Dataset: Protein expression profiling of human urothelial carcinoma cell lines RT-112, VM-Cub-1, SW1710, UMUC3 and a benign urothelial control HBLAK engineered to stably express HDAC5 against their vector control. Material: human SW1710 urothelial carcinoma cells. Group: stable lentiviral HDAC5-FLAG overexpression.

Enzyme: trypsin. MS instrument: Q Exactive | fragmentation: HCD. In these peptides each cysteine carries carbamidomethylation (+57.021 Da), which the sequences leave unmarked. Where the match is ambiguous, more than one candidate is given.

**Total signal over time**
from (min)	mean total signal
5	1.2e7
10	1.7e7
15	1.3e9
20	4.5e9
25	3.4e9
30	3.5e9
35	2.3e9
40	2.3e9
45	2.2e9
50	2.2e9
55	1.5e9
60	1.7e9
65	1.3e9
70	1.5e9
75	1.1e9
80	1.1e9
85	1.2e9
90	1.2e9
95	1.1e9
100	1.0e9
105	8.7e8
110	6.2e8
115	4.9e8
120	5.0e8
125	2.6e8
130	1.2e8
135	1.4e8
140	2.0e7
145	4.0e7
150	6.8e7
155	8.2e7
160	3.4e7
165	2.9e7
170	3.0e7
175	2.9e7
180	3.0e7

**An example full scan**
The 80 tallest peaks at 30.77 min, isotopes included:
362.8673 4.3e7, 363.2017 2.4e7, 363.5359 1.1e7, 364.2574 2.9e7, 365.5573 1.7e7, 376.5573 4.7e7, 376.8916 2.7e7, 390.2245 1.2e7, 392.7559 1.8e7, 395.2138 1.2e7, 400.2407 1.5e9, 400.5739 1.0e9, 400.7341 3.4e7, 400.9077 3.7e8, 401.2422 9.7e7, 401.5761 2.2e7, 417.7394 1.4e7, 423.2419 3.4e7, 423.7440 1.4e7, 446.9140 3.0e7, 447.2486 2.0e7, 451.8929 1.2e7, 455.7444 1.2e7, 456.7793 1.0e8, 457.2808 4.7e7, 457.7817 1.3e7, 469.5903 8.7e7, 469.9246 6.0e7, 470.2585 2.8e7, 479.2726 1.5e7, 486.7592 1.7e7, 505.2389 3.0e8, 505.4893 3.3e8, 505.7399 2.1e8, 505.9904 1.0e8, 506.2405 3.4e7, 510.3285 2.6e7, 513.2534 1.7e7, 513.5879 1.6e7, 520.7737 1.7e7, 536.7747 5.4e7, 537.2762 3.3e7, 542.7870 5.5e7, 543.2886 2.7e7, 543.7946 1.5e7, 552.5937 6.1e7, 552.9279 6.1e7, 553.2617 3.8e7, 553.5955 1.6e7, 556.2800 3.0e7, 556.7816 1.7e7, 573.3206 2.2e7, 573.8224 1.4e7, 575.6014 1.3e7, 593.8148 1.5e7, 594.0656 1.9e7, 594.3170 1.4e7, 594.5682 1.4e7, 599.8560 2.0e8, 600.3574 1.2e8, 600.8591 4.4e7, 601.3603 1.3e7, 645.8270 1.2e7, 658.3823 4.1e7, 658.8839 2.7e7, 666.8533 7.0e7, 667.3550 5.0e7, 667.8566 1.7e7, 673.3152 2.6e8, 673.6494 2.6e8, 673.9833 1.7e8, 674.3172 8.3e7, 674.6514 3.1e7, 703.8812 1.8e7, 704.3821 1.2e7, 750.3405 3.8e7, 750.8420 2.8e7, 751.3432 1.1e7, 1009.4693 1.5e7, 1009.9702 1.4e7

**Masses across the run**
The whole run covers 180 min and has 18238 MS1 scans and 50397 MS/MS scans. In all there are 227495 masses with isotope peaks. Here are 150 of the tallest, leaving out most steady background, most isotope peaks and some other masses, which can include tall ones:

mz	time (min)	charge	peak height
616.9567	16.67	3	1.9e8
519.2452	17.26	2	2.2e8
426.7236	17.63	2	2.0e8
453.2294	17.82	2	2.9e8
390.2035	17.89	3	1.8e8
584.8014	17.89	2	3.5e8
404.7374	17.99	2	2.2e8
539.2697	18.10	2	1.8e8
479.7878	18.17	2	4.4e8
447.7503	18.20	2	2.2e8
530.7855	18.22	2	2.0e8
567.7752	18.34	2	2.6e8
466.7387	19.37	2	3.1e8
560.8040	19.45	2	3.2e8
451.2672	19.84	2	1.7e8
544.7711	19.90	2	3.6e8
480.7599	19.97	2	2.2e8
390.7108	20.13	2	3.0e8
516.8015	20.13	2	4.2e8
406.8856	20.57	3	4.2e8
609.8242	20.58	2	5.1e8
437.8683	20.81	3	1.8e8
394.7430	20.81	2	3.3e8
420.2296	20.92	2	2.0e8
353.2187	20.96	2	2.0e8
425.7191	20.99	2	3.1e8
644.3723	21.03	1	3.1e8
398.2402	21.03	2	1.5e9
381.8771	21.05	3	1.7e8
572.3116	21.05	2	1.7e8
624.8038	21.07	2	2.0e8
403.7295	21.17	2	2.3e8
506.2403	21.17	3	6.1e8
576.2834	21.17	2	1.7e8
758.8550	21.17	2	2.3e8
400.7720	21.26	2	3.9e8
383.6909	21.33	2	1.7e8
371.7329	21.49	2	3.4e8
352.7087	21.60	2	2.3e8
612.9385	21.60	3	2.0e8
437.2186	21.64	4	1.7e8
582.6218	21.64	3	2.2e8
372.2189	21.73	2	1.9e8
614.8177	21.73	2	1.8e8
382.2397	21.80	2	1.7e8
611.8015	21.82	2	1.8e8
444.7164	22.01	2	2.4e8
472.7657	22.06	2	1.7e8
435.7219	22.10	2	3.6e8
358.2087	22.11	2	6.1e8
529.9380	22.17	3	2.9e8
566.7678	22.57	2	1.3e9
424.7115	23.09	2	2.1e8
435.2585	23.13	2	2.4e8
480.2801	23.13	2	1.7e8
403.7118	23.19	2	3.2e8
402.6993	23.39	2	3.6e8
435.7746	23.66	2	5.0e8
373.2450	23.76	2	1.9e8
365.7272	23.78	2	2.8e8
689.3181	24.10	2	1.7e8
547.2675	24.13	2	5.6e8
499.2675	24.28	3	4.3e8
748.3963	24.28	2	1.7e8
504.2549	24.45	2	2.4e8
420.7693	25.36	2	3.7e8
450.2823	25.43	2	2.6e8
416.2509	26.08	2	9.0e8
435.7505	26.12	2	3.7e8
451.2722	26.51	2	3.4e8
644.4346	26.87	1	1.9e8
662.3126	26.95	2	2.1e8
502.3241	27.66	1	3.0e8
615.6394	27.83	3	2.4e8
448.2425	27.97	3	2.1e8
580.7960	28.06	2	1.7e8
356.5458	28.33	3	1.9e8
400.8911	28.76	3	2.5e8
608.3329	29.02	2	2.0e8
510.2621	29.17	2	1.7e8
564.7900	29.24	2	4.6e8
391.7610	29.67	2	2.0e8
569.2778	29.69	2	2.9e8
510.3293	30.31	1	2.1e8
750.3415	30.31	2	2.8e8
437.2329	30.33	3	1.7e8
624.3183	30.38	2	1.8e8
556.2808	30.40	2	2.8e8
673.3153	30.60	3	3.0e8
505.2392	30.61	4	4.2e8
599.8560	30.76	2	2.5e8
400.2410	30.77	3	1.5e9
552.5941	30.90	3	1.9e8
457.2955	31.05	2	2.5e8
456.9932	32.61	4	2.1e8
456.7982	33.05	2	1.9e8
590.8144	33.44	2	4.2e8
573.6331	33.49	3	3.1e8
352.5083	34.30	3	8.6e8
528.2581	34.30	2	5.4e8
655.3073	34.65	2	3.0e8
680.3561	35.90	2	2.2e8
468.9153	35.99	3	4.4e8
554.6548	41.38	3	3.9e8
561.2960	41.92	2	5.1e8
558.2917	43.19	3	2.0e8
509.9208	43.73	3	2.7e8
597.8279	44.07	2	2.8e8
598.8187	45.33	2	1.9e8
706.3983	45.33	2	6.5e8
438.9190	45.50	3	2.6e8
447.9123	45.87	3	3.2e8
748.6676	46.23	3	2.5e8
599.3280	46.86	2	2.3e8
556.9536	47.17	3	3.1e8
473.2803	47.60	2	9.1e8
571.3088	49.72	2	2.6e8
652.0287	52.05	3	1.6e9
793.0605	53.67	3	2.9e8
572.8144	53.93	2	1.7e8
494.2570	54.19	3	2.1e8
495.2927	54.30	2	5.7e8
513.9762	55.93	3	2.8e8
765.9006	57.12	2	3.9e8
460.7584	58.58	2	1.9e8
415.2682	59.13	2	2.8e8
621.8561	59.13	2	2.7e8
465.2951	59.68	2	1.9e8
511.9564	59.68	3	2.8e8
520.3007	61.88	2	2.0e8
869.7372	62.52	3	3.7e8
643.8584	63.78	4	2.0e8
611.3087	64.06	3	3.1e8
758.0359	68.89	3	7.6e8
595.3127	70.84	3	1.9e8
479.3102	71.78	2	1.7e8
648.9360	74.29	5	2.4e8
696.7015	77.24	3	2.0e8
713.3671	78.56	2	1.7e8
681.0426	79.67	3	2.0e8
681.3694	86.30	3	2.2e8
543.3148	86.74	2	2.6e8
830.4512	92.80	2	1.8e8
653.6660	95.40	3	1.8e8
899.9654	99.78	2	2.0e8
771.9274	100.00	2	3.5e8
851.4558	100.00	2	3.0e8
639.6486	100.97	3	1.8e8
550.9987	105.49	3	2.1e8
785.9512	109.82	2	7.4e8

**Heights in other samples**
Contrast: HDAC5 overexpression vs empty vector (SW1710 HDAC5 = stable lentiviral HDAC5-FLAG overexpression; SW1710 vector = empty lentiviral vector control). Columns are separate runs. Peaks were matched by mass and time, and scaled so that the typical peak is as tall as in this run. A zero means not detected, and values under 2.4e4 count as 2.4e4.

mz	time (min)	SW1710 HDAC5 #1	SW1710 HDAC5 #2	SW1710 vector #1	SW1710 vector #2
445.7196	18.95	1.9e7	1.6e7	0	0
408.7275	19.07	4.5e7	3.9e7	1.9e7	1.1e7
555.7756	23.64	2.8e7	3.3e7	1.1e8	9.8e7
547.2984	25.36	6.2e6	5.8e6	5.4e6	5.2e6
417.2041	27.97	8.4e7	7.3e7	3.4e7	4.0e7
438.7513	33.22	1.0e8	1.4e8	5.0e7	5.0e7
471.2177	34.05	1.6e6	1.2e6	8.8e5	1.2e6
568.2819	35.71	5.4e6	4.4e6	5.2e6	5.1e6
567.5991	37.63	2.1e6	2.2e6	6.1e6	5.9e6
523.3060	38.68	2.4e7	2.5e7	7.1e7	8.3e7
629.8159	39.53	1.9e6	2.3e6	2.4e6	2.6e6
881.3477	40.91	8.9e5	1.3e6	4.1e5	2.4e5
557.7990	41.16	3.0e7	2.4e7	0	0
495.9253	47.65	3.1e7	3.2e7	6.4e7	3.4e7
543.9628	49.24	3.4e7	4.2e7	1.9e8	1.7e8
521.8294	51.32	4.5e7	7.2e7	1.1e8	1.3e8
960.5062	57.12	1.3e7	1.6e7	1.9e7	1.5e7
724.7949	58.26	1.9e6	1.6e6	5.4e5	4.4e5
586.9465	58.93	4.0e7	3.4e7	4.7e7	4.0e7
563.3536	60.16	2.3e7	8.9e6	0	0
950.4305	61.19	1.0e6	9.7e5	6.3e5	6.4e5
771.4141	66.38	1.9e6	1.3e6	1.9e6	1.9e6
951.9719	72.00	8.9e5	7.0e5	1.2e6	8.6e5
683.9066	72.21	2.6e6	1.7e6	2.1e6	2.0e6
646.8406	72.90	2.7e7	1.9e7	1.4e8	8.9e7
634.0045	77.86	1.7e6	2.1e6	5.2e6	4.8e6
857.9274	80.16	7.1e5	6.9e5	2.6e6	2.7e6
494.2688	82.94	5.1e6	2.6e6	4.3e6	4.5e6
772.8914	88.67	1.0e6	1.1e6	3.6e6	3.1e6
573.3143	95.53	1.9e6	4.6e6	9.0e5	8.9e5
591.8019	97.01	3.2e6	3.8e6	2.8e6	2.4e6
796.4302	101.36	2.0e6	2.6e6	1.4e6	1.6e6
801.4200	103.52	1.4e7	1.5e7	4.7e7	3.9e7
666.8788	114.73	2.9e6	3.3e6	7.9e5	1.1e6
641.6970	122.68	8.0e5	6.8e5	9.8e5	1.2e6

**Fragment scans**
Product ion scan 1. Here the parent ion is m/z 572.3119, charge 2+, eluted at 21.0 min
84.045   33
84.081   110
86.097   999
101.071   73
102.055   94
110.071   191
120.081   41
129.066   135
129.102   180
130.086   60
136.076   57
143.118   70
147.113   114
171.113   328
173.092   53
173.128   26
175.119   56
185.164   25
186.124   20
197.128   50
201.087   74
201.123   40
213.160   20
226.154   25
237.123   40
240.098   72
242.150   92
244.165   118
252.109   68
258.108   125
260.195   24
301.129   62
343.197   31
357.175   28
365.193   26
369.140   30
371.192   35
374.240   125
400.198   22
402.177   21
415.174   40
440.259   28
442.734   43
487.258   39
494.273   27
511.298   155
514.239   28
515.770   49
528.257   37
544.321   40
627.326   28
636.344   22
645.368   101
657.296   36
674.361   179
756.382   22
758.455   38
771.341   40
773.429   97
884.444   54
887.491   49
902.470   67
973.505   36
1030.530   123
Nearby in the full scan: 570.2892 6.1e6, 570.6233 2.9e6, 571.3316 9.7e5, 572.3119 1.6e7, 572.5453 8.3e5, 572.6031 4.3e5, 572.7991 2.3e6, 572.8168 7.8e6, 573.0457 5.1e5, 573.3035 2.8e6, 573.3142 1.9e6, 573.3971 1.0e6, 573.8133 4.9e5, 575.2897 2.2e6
What each peak is:
  84.045 immonium E-H2O
  84.081 immonium K-NH3
  86.097 immonium L/I
  101.071 internal GA-CO
  102.055 immonium E
  110.071 immonium H
  129.066 internal GA
  129.102 y1-H2O
  130.086 y1-NH3
  136.076 immonium Y
  143.118 a2
  147.113 y1
  171.113 b2
  173.092 internal AE-CO
  201.087 internal AE
  240.098 internal GAE-H2O
  242.150 b3
  252.109 internal HN
  258.108 internal GAE
  260.195 y2
  301.129 internal YH
  343.197 a4
  357.175 internal GAEV
  365.193 internal HNL
  371.192 b4
  374.240 y3
  400.198 internal VYH
  415.174 internal YHN
  442.734 y7-H2O++
  487.258 y8++
  494.273 y4-NH3
  511.298 y4
  514.239 internal VYHN
  515.770 y9++
  528.257 internal YHNL
  674.361 y5
  773.429 y6
  902.470 y7
  973.505 y8
  1030.530 y9
Putative peptide: IGAEVYHNLK 99%
From: Alpha-enolase (ENO1, P06733)

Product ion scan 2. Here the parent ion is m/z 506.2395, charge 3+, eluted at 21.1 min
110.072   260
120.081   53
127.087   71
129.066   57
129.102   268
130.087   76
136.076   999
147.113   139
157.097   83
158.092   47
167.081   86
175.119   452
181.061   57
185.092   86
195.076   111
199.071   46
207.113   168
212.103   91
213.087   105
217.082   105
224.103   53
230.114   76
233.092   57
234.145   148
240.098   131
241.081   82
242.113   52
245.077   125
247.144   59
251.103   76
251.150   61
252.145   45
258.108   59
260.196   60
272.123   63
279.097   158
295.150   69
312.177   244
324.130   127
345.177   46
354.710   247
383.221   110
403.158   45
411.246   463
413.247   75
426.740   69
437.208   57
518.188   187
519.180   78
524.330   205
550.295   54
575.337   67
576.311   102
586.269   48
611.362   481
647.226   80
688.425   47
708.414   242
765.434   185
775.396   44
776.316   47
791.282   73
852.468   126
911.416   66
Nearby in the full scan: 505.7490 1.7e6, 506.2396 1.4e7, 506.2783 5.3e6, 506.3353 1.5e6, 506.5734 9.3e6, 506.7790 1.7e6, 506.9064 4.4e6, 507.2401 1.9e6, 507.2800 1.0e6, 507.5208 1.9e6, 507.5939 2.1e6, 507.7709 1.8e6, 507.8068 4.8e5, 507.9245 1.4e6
What each peak is:
  110.072 immonium H
  136.076 immonium Y
  157.097 internal PS-CO
  158.092 y1-NH3
  167.081 internal PS-H2O
  175.119 y1
  185.092 internal PS
  199.071 internal ES-H2O
  217.082 internal ES
  224.103 internal SGP-H2O
  230.114 a2
  240.098 b2-H2O
  241.081 b2-NH3
  242.113 internal SGP
  245.077 internal DE
  251.103 internal YD-CO
  258.108 b2
  279.097 internal YD
  295.150 y2-NH3
  312.177 y2
  354.710 y6++
  383.221 y7++
  403.158 b3-H2O
  411.246 y3
  426.740 y8++
  518.188 b4-H2O
  524.330 y4
  611.362 y5
  647.226 b5-H2O
  708.414 y6
  765.434 y7
  791.282 b7-H2O
  852.468 y8
Putative peptide: QEYDESGPSIVHR 99%
From: Actin, cytoplasmic 2 (ACTG1, P63261) (or a close relative)

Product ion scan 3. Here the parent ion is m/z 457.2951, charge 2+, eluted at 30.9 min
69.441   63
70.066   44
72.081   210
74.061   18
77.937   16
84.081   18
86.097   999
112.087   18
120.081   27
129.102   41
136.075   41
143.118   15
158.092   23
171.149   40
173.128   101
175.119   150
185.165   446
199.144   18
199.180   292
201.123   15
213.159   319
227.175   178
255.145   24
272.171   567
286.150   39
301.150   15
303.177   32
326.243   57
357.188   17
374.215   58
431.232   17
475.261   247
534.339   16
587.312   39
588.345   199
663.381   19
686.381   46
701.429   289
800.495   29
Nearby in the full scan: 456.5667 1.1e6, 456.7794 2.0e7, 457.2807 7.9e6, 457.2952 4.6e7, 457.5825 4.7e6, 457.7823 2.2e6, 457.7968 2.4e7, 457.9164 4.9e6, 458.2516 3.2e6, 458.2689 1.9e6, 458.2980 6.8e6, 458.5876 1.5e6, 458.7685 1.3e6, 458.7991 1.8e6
What each peak is:
  72.081 immonium V
  74.061 immonium T
  86.097 immonium L/I
  112.087 immonium R-NH3
  158.092 y1-NH3
  175.119 y1
  185.165 a2
  199.180 internal II-CO
  213.159 b2
  227.175 internal II
  286.150 y3-NH3
  301.150 internal TAGA
  303.177 y3
  326.243 b3
  357.188 y4-NH3
  374.215 y4
  475.261 y5
  588.345 y6
  701.429 y7
  800.495 y8
Putative peptide: LVIITAGAR 99%
From: L-lactate dehydrogenase A chain (LDHA, P00338) (or a close relative)

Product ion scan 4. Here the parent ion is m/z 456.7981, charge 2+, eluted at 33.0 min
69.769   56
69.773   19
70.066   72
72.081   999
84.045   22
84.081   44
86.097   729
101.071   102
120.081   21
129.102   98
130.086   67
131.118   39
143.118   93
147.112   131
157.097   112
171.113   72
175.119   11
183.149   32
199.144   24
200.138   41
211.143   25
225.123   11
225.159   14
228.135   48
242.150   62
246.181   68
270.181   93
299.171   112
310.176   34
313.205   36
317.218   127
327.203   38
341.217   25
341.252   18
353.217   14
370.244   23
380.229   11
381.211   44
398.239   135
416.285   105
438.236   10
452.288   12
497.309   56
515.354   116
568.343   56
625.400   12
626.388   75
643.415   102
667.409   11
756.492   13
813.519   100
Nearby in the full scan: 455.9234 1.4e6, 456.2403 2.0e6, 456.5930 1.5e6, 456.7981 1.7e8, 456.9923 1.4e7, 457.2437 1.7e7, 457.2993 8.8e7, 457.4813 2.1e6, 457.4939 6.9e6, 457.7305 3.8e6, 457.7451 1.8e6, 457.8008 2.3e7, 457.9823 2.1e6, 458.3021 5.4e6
What each peak is:
  72.081 immonium V
  84.045 immonium Q-NH3
  84.081 immonium K-NH3
  86.097 immonium L/I
  101.071 immonium Q
  129.102 a2
  130.086 y1-NH3
  143.118 internal GL-CO
  147.112 y1
  157.097 b2
  171.113 internal GL
  199.144 internal VV
  200.138 internal QV-CO
  228.135 internal QV
  242.150 internal LQ
  246.181 y2
  270.181 b3
  299.171 internal GLQ
  317.218 y3
  327.203 internal QVV
  341.217 internal LQV
  370.244 a4
  380.229 b4-H2O
  381.211 b4-NH3
  398.239 b4
  416.285 y4
  497.309 b5
  515.354 y5
  626.388 y6-NH3
  643.415 y6
  667.409 b7
  756.492 y7
  813.519 y8
Putative peptide: VGLQVVAVK 99%
From: 60 kDa heat shock protein, mitochondrial (HSPD1, P10809)

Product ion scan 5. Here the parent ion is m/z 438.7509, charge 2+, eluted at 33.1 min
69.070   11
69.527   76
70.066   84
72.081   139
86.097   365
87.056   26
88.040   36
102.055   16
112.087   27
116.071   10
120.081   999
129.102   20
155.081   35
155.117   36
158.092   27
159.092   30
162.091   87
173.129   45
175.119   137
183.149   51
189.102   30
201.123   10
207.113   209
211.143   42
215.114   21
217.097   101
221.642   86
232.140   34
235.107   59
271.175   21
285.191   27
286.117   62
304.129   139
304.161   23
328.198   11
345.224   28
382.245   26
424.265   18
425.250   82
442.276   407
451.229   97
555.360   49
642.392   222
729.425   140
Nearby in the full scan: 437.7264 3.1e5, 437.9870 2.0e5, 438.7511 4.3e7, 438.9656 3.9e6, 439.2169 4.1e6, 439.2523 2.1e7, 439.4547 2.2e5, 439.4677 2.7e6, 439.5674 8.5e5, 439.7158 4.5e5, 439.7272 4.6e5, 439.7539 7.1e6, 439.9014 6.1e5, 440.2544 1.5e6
What each peak is:
  70.066 immonium P
  86.097 immonium L/I
  112.087 immonium R-NH3
  120.081 immonium F
  158.092 y1-NH3
  173.129 internal SL-CO
  175.119 y1
  183.149 internal LP-CO
  201.123 internal SL
  207.113 a2
  211.143 internal LP
  215.114 y2-NH3
  217.097 b2-H2O
  221.642 y4++
  232.140 y2
  235.107 b2
  304.129 b3-H2O
  328.198 y3-NH3
  345.224 y3
  424.265 y4-H2O
  425.250 y4-NH3
  442.276 y4
  555.360 y5
  642.392 y6
  729.425 y7
Putative peptide: FSSLPLGR 99%
From: Nicotinamide N-methyltransferase (NNMT, P40261)

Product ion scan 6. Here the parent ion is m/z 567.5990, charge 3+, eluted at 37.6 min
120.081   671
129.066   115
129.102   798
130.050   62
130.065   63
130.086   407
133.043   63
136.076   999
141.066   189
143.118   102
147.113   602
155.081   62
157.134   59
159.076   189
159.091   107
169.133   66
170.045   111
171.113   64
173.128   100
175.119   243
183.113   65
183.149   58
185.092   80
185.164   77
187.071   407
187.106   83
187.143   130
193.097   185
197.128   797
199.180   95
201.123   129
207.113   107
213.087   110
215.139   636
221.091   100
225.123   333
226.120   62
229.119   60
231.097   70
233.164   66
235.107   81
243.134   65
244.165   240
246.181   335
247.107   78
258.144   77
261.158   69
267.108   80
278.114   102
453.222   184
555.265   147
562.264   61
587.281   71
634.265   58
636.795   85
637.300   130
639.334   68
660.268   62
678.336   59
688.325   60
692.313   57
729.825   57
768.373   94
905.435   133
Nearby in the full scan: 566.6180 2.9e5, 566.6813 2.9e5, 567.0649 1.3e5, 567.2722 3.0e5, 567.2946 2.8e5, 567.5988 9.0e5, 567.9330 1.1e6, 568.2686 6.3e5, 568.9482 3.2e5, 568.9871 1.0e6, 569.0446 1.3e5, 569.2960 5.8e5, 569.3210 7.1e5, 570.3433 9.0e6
What each peak is:
  120.081 immonium F
  129.102 y1-H2O
  130.086 y1-NH3
  136.076 immonium Y
  143.118 internal LG-CO
  147.113 y1
  159.076 internal GE-CO
  171.113 internal LG
  187.071 internal GE
  193.097 internal YG-CO
  201.123 internal EV-CO
  213.087 internal TE-H2O
  215.139 a2
  221.091 internal YG
  225.123 b2-H2O
  229.119 internal EV
  231.097 internal TE
  243.134 b2
  246.181 y2
  267.108 internal HE
  453.222 y7++
  555.265 y9++
  636.795 y10++
  637.300 y10++ isotope
  639.334 y5
  692.313 y11-H2O++
  729.825 y12++
  768.373 y6
  905.435 y7
Putative peptide: ELGEYGFHEYTEVK 99%
From: Aldehyde dehydrogenase 1A1 (ALDH1A1, P00352)

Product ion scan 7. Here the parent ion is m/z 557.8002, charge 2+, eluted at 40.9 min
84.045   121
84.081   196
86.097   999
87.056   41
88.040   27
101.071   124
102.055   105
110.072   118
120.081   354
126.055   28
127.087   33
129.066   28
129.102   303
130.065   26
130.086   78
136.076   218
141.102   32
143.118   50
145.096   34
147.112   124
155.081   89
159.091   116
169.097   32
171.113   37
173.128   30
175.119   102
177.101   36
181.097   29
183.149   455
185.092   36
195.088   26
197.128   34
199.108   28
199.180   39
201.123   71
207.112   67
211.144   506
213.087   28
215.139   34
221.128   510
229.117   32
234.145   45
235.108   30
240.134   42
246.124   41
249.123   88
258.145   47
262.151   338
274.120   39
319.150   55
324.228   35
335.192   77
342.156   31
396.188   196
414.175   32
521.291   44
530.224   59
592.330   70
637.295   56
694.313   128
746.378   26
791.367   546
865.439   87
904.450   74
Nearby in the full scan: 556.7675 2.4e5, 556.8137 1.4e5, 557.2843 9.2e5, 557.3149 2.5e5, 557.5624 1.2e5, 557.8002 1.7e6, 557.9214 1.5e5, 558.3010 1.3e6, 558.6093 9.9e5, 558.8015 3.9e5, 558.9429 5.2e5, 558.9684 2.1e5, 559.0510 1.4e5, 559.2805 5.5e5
What each peak is:
  86.097 immonium L/I
  88.040 immonium D
  127.087 internal PG-CO
  136.076 immonium Y
  155.081 internal PG
  175.119 y1
  183.149 a2
  211.144 b2
  262.151 y2
  319.150 y5++
  324.228 b3
  396.188 y7++
  530.224 internal PGPYD
  637.295 y5
  694.313 y6
  791.367 y7
  904.450 y8
Putative peptide: LPLPGPYDSR 99%
From: Histone deacetylase 5 (HDAC5, Q9UQL6)

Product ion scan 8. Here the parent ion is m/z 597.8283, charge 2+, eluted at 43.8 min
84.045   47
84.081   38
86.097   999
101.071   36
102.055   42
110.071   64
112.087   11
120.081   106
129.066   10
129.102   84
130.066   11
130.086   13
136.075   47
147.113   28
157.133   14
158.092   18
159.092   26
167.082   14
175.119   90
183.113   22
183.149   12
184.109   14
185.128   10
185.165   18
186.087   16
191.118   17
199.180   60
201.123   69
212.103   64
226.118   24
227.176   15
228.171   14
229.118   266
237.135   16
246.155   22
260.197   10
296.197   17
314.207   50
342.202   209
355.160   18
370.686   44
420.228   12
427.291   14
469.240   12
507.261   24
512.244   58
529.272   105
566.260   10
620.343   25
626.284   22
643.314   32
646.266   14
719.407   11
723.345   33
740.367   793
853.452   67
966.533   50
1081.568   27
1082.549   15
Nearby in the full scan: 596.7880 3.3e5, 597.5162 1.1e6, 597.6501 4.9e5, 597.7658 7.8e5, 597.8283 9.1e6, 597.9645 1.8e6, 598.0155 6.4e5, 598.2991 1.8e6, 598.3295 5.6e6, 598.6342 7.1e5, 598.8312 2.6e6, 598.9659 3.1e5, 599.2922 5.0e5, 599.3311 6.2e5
What each peak is:
  84.045 immonium E-H2O
  86.097 immonium L/I
  101.071 immonium Q
  102.055 immonium E
  112.087 immonium R-NH3
  158.092 y1-NH3
  175.119 y1
  184.109 internal PN-CO
  199.180 internal II-CO
  201.123 a2
  212.103 internal PN
  226.118 internal PQ
  227.176 internal II
  229.118 b2
  314.207 a3
  342.202 b3
  355.160 internal PQE
  370.686 y6++
  512.244 y4-NH3
  529.272 y4
  626.284 y5-NH3
  643.314 y5
  723.345 y6-NH3
  740.367 y6
  853.452 y7
  966.533 y8
  1081.568 y9
Putative peptide: IDIIPNPQER 99%
From: Heat shock protein HSP 90-beta (HSP90AB1, P08238) (or a close relative)
Probable second peptide in the scan: AKDDSELEGQVISCLK/3 at m/z 597.96, with y1 147.113, y2 260.197, y3 420.228, y4 507.261, y5 620.343, b6 646.266, y6 719.407

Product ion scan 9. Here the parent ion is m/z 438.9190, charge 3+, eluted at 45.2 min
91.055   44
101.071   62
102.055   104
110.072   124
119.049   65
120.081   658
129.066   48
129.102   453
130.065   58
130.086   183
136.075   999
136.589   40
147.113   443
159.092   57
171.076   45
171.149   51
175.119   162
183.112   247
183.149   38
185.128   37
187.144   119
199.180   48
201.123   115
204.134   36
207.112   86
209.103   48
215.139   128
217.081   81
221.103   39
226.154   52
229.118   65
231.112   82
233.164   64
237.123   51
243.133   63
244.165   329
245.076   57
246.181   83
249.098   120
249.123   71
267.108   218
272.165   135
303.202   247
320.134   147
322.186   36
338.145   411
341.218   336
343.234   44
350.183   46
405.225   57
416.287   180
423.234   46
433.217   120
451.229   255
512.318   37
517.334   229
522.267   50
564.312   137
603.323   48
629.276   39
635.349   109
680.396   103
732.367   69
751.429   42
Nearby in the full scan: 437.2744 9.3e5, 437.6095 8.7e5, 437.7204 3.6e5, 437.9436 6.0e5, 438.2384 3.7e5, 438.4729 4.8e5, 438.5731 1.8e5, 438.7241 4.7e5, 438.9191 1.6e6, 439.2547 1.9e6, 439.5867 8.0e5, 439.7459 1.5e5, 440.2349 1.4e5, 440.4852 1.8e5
What each peak is:
  102.055 a1
  110.072 immonium H
  129.102 y1-H2O
  130.086 y1-NH3
  136.075 immonium Y
  147.113 y1
  185.128 internal AL
  187.144 internal TL-CO
  209.103 internal HA
  215.139 internal TL
  246.181 y2
  249.098 b2-H2O
  267.108 b2
  303.202 y3
  320.134 b3-H2O
  322.186 internal HAL
  338.145 b3
  416.287 y4
  423.234 a4
  433.217 b4-H2O
  451.229 b4
  517.334 y5
  564.312 b5
  635.349 b6
  680.396 y6
  751.429 y7
Putative peptide: EHALLAYTLGVK 99%
From: Elongation factor 1-alpha 1 (EEF1A1, P68104) (or a close relative)

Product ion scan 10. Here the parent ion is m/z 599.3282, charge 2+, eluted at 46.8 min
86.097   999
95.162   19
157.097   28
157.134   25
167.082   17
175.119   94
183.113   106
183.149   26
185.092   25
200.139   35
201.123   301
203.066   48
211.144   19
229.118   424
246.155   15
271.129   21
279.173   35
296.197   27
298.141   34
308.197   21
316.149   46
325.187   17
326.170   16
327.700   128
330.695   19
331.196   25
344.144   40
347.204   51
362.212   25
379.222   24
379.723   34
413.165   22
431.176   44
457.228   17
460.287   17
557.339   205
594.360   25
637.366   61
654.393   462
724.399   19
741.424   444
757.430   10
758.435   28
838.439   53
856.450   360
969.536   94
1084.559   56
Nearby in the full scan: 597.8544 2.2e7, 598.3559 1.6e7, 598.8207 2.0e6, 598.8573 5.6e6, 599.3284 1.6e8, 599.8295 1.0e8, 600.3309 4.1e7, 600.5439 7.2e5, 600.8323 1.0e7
What each peak is:
  86.097 immonium L/I
  157.097 internal SP-CO
  167.082 internal SP-H2O
  175.119 y1
  183.149 internal PI-CO
  185.092 internal SP
  201.123 a2
  203.066 internal DS
  211.144 internal PI
  229.118 b2
  246.155 y2
  279.173 y5++
  298.141 internal IDS-H2O
  308.197 internal PPI
  316.149 internal IDS
  327.700 y6++
  344.144 internal DID
  347.204 y3
  362.212 y7-H2O++
  431.176 internal DIDS
  457.228 b4
  460.287 y4
  557.339 y5
  637.366 y6-NH3
  654.393 y6
  724.399 y7-NH3
  741.424 y7
  838.439 y8-H2O
  856.450 y8
  969.536 y9
  1084.559 y10
Putative peptide: LDIDSPPITAR 99%
From: Pyruvate kinase PKM (PKM, P14618)

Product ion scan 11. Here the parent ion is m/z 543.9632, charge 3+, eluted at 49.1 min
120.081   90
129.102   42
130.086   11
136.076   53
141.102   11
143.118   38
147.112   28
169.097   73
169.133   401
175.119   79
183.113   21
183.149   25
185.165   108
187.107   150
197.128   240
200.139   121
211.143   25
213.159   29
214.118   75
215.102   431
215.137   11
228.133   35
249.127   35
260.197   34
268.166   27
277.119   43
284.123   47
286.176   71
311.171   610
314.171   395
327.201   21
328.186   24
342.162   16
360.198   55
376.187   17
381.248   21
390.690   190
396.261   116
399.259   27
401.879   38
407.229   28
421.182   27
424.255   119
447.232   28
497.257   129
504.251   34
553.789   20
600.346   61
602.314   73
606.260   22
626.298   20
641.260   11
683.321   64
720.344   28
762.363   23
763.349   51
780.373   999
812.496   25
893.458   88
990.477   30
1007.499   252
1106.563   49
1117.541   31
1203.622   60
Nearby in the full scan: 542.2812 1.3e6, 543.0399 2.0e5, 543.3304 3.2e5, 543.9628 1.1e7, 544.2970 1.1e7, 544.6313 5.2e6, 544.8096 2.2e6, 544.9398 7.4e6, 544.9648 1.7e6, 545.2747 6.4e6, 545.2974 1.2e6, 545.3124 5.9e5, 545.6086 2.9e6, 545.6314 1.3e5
What each peak is:
  169.133 internal PV-CO
  175.119 y1
  183.149 internal IP-CO
  185.165 internal VI-CO
  187.107 a2
  197.128 internal PV
  200.139 internal NL-CO
  211.143 internal IP
  213.159 internal VI
  214.118 internal VN
  215.102 b2
  228.133 internal NL
  268.166 internal LPG
  284.123 internal PGE
  286.176 a3
  311.171 internal PVN
  314.171 b3
  327.201 internal VNL
  328.186 internal DVI
  342.162 y6++
  360.198 y3
  390.690 y7++
  421.182 internal PGEH
  424.255 internal IPVN
  447.232 y8++
  497.257 y4
  504.251 y9++
  553.789 y10++
  602.314 y11++
  606.260 internal PGEHGQ
  626.298 y5
  683.321 y6
  762.363 y7-H2O
  763.349 y7-NH3
  780.373 y7
  893.458 y8
  990.477 y9-NH3
  1007.499 y9
  1106.563 y10
  1203.622 y11
Putative peptide: VDVIPVNLPGEHGQR 99%
From: Fibronectin (FN1, P02751)

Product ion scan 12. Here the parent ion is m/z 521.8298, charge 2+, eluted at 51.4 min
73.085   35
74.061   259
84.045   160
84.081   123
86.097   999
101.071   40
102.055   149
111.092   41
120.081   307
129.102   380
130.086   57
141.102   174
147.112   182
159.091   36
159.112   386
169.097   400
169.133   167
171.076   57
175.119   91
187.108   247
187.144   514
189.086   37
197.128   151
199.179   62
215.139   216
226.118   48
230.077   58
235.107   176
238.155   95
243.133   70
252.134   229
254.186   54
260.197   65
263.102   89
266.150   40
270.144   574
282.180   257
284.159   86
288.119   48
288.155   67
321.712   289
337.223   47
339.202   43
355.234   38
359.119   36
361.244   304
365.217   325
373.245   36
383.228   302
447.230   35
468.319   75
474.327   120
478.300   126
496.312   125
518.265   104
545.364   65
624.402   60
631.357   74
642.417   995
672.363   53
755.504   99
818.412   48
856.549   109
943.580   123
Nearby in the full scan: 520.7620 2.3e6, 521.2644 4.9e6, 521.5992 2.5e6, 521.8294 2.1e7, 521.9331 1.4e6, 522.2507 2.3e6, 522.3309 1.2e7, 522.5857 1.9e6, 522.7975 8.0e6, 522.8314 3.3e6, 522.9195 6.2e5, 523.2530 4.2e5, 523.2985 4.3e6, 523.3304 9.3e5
What each peak is:
  74.061 immonium T
  84.081 immonium K-NH3
  86.097 immonium L/I
  129.102 y1-H2O
  130.086 y1-NH3
  147.112 y1
  159.112 a2
  169.097 b2-H2O
  171.076 internal ST-H2O
  187.108 b2
  187.144 internal TL-CO
  189.086 internal ST
  197.128 internal TL-H2O
  215.139 internal TL
  260.197 y2
  270.144 b3-H2O
  282.180 internal LPA
  288.155 b3
  321.712 y6++
  361.244 y3
  383.228 b4-H2O
  474.327 y4
  496.312 internal PAITL
  545.364 y5
  624.402 y6-H2O
  642.417 y6
  755.504 y7
  856.549 y8
  943.580 y9
Putative peptide: VSTLPAITLK 99%
From: Cathepsin D (CTSD, P07339)

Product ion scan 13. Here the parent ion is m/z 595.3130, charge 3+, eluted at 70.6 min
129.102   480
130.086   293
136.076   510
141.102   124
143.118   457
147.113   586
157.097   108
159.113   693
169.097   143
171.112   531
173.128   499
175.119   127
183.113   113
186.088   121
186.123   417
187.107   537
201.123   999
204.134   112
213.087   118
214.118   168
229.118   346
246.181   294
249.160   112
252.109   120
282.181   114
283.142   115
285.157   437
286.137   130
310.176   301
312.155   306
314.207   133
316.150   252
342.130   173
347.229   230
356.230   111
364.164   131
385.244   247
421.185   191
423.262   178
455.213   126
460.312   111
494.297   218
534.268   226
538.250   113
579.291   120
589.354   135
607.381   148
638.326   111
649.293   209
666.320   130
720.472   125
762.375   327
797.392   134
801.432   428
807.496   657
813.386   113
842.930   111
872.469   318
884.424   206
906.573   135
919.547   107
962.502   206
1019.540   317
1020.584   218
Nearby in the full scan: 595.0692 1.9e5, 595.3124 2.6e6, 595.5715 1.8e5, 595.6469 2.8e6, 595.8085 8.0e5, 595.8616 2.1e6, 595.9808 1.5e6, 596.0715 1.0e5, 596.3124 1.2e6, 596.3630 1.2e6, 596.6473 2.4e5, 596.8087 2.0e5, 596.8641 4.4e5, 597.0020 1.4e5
What each peak is:
  129.102 y1-H2O
  130.086 y1-NH3
  147.113 y1
  159.113 a2
  169.097 b2-H2O
  187.107 b2
  246.181 y2
  282.181 b3-H2O
  314.207 internal LTV
  316.150 internal SLD
  342.130 internal PDE
  347.229 y3
  455.213 internal PDEL
  460.312 y4
  589.354 y5
  801.432 y7
  842.930 y15++
  872.469 y8
  1019.540 y9
Putative peptide: VSLDVNHFAPDELTVK 99%
From: Heat shock protein beta-1 (HSPB1, P04792)
Probable second peptide in the scan: VANVSLLALYK/2 at m/z 595.86, with b2 171.112, b3 285.157, y2 310.176, y3 423.262, y4 494.297, y5 607.381, y7 807.496

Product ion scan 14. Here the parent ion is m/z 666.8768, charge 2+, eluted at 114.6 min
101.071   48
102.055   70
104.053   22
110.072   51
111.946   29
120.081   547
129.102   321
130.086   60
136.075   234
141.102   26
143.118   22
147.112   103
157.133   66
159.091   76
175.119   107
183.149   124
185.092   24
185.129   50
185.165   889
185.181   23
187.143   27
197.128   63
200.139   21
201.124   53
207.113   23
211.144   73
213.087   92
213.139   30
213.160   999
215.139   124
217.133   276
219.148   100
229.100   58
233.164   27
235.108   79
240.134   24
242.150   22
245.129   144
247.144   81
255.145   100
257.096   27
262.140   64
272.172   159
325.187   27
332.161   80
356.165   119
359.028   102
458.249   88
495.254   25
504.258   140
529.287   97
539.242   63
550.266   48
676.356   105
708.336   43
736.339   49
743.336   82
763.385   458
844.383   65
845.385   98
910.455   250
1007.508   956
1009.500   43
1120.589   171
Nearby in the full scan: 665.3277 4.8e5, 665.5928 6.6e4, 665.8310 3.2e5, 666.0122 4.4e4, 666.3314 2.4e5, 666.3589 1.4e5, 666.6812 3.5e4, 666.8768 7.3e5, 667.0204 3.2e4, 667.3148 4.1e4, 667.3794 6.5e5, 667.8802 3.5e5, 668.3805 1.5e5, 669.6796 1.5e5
What each peak is:
  120.081 immonium F
  159.091 immonium W
  175.119 y1
  183.149 internal LP-CO
  185.165 a2
  207.113 internal FS-CO
  211.144 internal LP
  213.160 b2
  217.133 internal PF-CO
  235.108 internal FS
  245.129 internal PF
  255.145 y2-NH3
  272.172 y2
  332.161 internal PFS
  458.249 y3
  495.254 y8-H2O++
  504.258 y8++
  529.287 y4
  550.266 internal PFSFA
  676.356 y5
  736.339 internal PFSFAW
  763.385 y6
  910.455 y7
  1007.508 y8
  1120.589 y9
Putative peptide: IVLPFSFAWPR 99%
From: Protein jagged-1 (JAG1, P78504)

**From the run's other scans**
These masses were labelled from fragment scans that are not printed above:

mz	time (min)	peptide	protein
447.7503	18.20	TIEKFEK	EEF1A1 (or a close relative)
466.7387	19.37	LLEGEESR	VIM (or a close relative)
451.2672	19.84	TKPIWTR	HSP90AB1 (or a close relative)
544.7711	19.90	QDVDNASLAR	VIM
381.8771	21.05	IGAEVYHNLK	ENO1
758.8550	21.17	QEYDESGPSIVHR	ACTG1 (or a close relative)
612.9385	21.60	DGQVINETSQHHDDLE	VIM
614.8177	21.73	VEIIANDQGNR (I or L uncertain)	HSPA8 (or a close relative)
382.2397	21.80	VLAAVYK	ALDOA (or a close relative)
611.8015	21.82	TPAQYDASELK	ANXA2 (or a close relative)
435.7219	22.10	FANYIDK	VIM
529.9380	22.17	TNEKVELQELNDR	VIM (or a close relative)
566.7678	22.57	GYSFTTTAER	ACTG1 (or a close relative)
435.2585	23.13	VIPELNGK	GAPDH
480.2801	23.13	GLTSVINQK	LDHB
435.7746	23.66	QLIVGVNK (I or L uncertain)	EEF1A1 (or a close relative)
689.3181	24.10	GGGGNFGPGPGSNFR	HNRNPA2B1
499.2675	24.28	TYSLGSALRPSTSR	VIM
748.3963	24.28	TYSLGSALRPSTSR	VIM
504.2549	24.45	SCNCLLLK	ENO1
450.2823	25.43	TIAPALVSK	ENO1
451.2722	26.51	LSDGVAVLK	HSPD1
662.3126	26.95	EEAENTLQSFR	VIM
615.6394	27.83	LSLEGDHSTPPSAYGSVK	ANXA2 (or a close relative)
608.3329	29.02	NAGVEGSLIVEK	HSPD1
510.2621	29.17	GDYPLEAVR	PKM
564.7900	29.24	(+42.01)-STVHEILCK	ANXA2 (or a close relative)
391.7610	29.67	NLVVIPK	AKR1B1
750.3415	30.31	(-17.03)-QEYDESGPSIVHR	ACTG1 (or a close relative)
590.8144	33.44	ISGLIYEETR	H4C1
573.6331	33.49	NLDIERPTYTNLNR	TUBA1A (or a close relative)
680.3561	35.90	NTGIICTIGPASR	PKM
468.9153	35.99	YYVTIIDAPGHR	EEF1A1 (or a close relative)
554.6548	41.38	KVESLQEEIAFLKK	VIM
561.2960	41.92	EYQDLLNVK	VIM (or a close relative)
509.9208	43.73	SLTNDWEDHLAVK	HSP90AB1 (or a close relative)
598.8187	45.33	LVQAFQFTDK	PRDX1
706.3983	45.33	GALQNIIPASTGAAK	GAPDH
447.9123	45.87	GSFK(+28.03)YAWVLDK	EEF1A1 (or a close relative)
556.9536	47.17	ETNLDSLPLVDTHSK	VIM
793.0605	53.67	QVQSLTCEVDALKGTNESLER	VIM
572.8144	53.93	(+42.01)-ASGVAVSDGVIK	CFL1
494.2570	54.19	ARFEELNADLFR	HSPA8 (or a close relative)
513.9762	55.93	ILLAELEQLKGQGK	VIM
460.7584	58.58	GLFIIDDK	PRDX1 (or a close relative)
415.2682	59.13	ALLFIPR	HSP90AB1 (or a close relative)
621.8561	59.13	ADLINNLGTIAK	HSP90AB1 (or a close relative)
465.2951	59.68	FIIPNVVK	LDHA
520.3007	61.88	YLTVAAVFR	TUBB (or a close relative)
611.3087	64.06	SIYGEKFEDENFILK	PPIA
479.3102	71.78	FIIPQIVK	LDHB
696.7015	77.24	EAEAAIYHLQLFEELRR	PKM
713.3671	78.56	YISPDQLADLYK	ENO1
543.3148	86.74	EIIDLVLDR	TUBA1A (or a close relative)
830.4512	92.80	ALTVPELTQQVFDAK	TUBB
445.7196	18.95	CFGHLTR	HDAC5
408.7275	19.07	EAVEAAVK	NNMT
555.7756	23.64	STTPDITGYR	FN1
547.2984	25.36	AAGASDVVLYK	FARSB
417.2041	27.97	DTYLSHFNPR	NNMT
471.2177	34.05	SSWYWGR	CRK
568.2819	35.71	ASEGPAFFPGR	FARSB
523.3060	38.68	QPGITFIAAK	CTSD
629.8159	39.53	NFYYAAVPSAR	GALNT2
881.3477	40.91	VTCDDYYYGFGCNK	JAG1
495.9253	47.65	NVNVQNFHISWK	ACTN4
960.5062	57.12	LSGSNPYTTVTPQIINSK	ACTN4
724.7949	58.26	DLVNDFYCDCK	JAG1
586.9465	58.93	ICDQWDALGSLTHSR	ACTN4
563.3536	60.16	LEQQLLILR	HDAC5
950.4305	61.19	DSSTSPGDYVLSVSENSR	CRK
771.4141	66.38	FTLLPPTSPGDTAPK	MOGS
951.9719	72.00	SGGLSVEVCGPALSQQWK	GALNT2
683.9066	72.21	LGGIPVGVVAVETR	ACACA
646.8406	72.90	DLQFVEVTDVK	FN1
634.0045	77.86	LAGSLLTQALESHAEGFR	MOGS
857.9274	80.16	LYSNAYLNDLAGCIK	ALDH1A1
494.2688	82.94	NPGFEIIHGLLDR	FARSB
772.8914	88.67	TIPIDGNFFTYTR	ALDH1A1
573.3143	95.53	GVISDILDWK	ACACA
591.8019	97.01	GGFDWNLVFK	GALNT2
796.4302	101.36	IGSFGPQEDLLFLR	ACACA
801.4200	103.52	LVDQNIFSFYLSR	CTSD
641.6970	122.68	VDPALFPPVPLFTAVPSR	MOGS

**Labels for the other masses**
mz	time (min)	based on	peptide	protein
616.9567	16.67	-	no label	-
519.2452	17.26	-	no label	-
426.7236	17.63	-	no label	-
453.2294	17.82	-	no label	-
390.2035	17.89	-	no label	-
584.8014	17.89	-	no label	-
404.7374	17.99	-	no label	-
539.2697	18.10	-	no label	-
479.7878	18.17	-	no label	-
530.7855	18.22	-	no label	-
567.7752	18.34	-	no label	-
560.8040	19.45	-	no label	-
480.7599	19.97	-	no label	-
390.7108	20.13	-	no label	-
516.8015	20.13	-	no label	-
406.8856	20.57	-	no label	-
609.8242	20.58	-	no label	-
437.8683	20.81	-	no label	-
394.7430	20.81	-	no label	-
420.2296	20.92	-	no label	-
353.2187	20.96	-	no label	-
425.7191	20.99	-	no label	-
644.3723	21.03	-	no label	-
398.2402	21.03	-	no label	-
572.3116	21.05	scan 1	IGAEVYHNLK	ENO1
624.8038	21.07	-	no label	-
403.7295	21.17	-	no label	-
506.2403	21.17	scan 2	QEYDESGPSIVHR	ACTG1 (or a close relative)
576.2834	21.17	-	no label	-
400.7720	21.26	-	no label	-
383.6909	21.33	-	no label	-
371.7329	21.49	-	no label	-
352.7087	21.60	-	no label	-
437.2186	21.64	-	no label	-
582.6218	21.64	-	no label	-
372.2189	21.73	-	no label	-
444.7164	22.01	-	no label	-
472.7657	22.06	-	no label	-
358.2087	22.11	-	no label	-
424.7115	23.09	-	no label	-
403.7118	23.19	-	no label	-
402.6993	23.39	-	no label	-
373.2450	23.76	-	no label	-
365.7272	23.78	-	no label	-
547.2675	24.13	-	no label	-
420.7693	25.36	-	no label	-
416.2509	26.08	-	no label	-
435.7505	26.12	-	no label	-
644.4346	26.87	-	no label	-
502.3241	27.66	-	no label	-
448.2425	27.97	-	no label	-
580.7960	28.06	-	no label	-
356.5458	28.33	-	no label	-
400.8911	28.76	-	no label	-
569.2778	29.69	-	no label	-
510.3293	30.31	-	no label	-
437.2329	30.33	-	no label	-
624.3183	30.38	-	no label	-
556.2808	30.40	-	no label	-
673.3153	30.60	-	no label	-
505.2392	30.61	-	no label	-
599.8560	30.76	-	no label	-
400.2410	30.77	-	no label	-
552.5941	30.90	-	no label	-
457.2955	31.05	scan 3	LVIITAGAR	LDHA (or a close relative)
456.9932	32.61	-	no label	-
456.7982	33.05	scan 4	VGLQVVAVK	HSPD1
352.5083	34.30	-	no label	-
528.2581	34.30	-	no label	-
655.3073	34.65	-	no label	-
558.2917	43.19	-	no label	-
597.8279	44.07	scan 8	IDIIPNPQER	HSP90AB1 (or a close relative)
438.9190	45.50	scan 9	EHALLAYTLGVK	EEF1A1 (or a close relative)
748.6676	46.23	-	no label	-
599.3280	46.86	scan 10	LDIDSPPITAR	PKM
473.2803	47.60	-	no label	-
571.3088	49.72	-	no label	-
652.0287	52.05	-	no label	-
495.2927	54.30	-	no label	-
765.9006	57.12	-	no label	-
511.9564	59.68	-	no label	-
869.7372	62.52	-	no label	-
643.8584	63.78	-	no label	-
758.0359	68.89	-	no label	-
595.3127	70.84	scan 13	VSLDVNHFAPDELTVK	HSPB1
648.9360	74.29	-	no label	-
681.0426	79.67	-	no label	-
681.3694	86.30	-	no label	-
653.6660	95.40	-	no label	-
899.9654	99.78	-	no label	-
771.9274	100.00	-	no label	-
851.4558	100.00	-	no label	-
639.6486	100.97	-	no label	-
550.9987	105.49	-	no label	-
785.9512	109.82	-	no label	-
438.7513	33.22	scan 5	FSSLPLGR	NNMT
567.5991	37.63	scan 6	ELGEYGFHEYTEVK	ALDH1A1
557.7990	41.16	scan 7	LPLPGPYDSR	HDAC5
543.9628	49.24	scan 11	VDVIPVNLPGEHGQR	FN1
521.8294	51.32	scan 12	VSTLPAITLK	CTSD
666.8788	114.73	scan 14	IVLPFSFAWPR	JAG1

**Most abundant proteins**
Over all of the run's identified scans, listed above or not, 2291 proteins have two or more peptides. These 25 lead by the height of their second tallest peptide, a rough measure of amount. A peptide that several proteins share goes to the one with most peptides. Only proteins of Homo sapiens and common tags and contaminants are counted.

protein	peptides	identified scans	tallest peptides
Actin, cytoplasmic 2 (ACTG1, P63261)	29	109	1.3e9 1.3e9 6.1e8
Elongation factor 1-alpha 1 (EEF1A1, P68104) (or a close relative)	27	62	8.7e8 7.1e8 5.2e8
Vimentin (VIM, P08670)	54	179	5.1e8 5.1e8 4.3e8
Histone H4 (H4C1, P62805)	10	33	4.5e8 4.2e8 4.8e7
Histone H2A type 2-A (H2AC18, Q6FI13) (or a close relative)	4	13	8.2e8 3.5e8 1.3e8
Tubulin alpha-1A chain (TUBA1A, Q71U36) (or a close relative)	23	71	3.3e8 3.1e8 2.6e8
Heat shock protein HSP 90-beta (HSP90AB1, P08238)	46	104	2.8e8 2.8e8 2.8e8
Peptidyl-prolyl cis-trans isomerase A (PPIA, P62937)	13	31	3.1e8 2.6e8 4.7e7
60 kDa heat shock protein, mitochondrial (HSPD1, P10809)	39	101	3.4e8 2.5e8 2.0e8
Glyceraldehyde-3-phosphate dehydrogenase (GAPDH, P04406)	23	73	6.5e8 2.4e8 1.4e8
Annexin A2 (ANXA2, P07355)	28	71	4.6e8 2.4e8 1.8e8
Alpha-enolase (ENO1, P06733)	29	69	2.6e8 2.4e8 1.8e8
Pyruvate kinase PKM (PKM, P14618)	37	79	2.3e8 2.2e8 2.0e8
Heat shock cognate 71 kDa protein (HSPA8, P11142)	30	65	2.1e8 2.1e8 1.9e8
Aldo-keto reductase family 1 member B1 (AKR1B1, P15121)	15	16	2.0e8 2.0e8 1.4e8
L-lactate dehydrogenase A chain (LDHA, P00338)	16	31	2.5e8 1.9e8 1.3e8
Peroxiredoxin-1 (PRDX1, Q06830)	10	15	1.9e8 1.9e8 1.8e8
Tubulin beta chain (TUBB, P07437)	27	51	2.0e8 1.8e8 1.3e8
Fructose-bisphosphate aldolase A (ALDOA, P04075)	23	41	1.7e8 1.7e8 1.2e8
L-lactate dehydrogenase B chain (LDHB, P07195)	17	37	2.1e8 1.7e8 1.7e8
Heterogeneous nuclear ribonucleoproteins A2/B1 (HNRNPA2B1, P22626)	21	39	1.7e8 1.5e8 1.5e8
Cofilin-1 (CFL1, P23528)	11	24	1.7e8 1.2e8 7.6e7
Histone H2B type 1-D (H2BC5, P58876) (or a close relative)	4	22	1.1e9 1.2e8 1.3e7
Elongation factor 1-gamma (EEF1G, P26641)	24	50	1.1e8 1.1e8 9.4e7
Heat shock protein beta-1 (HSPB1, P04792)	14	31	1.9e8 1.1e8 4.7e7

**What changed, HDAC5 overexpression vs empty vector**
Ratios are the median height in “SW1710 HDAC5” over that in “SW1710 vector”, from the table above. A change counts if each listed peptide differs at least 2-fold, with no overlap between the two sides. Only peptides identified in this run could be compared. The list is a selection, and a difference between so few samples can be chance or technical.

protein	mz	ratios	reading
Histone deacetylase 5 (HDAC5, Q9UQL6)	557.7990, 563.3536, 445.7196	over 1100, over 660, over 730	more in SW1710 HDAC5, not detected in SW1710 vector
Protein jagged-1 (JAG1, P78504)	666.8788, 724.7949, 881.3477	3.3, 3.6, 3.4	more in SW1710 HDAC5
Nicotinamide N-methyltransferase (NNMT, P40261)	438.7513, 417.2041, 408.7275	2.4, 2.1, 2.8	more in SW1710 HDAC5
Acetyl-CoA carboxylase 1 (ACACA, Q13085)	683.9066, 796.4302, 573.3143	1, 1.53, 3.6	not clearly different
Adapter molecule crk (CRK, P46108)	471.2177, 950.4305	1.3, 1.6	not clearly different
Phenylalanine--tRNA ligase beta subunit (FARSB, Q9NSD9)	547.2984, 568.2819, 494.2688	1.1, 0.95, 0.88	not clearly different
Alpha-actinin-4 (ACTN4, O43707)	586.9465, 495.9253, 960.5062	0.85, 0.64, 0.85	not clearly different
Polypeptide N-acetylgalactosaminyltransferase 2 (GALNT2, Q10471)	591.8019, 629.8159, 951.9719	1.3, 0.84, 0.77	not clearly different
Mannosyl-oligosaccharide glucosidase (MOGS, Q13724)	771.4141, 634.0045, 641.6970	0.84, 0.38, 0.68	not clearly different
Cathepsin D (CTSD, P07339)	521.8294, 523.3060, 801.4200	0.49, 0.32, 0.34	less in SW1710 HDAC5
Aldehyde dehydrogenase 1A1 (ALDH1A1, P00352)	567.5991, 772.8914, 857.9274	0.36, 0.31, 0.26	less in SW1710 HDAC5
Fibronectin (FN1, P02751)	543.9628, 555.7756, 646.8406	0.21, 0.29, 0.2	less in SW1710 HDAC5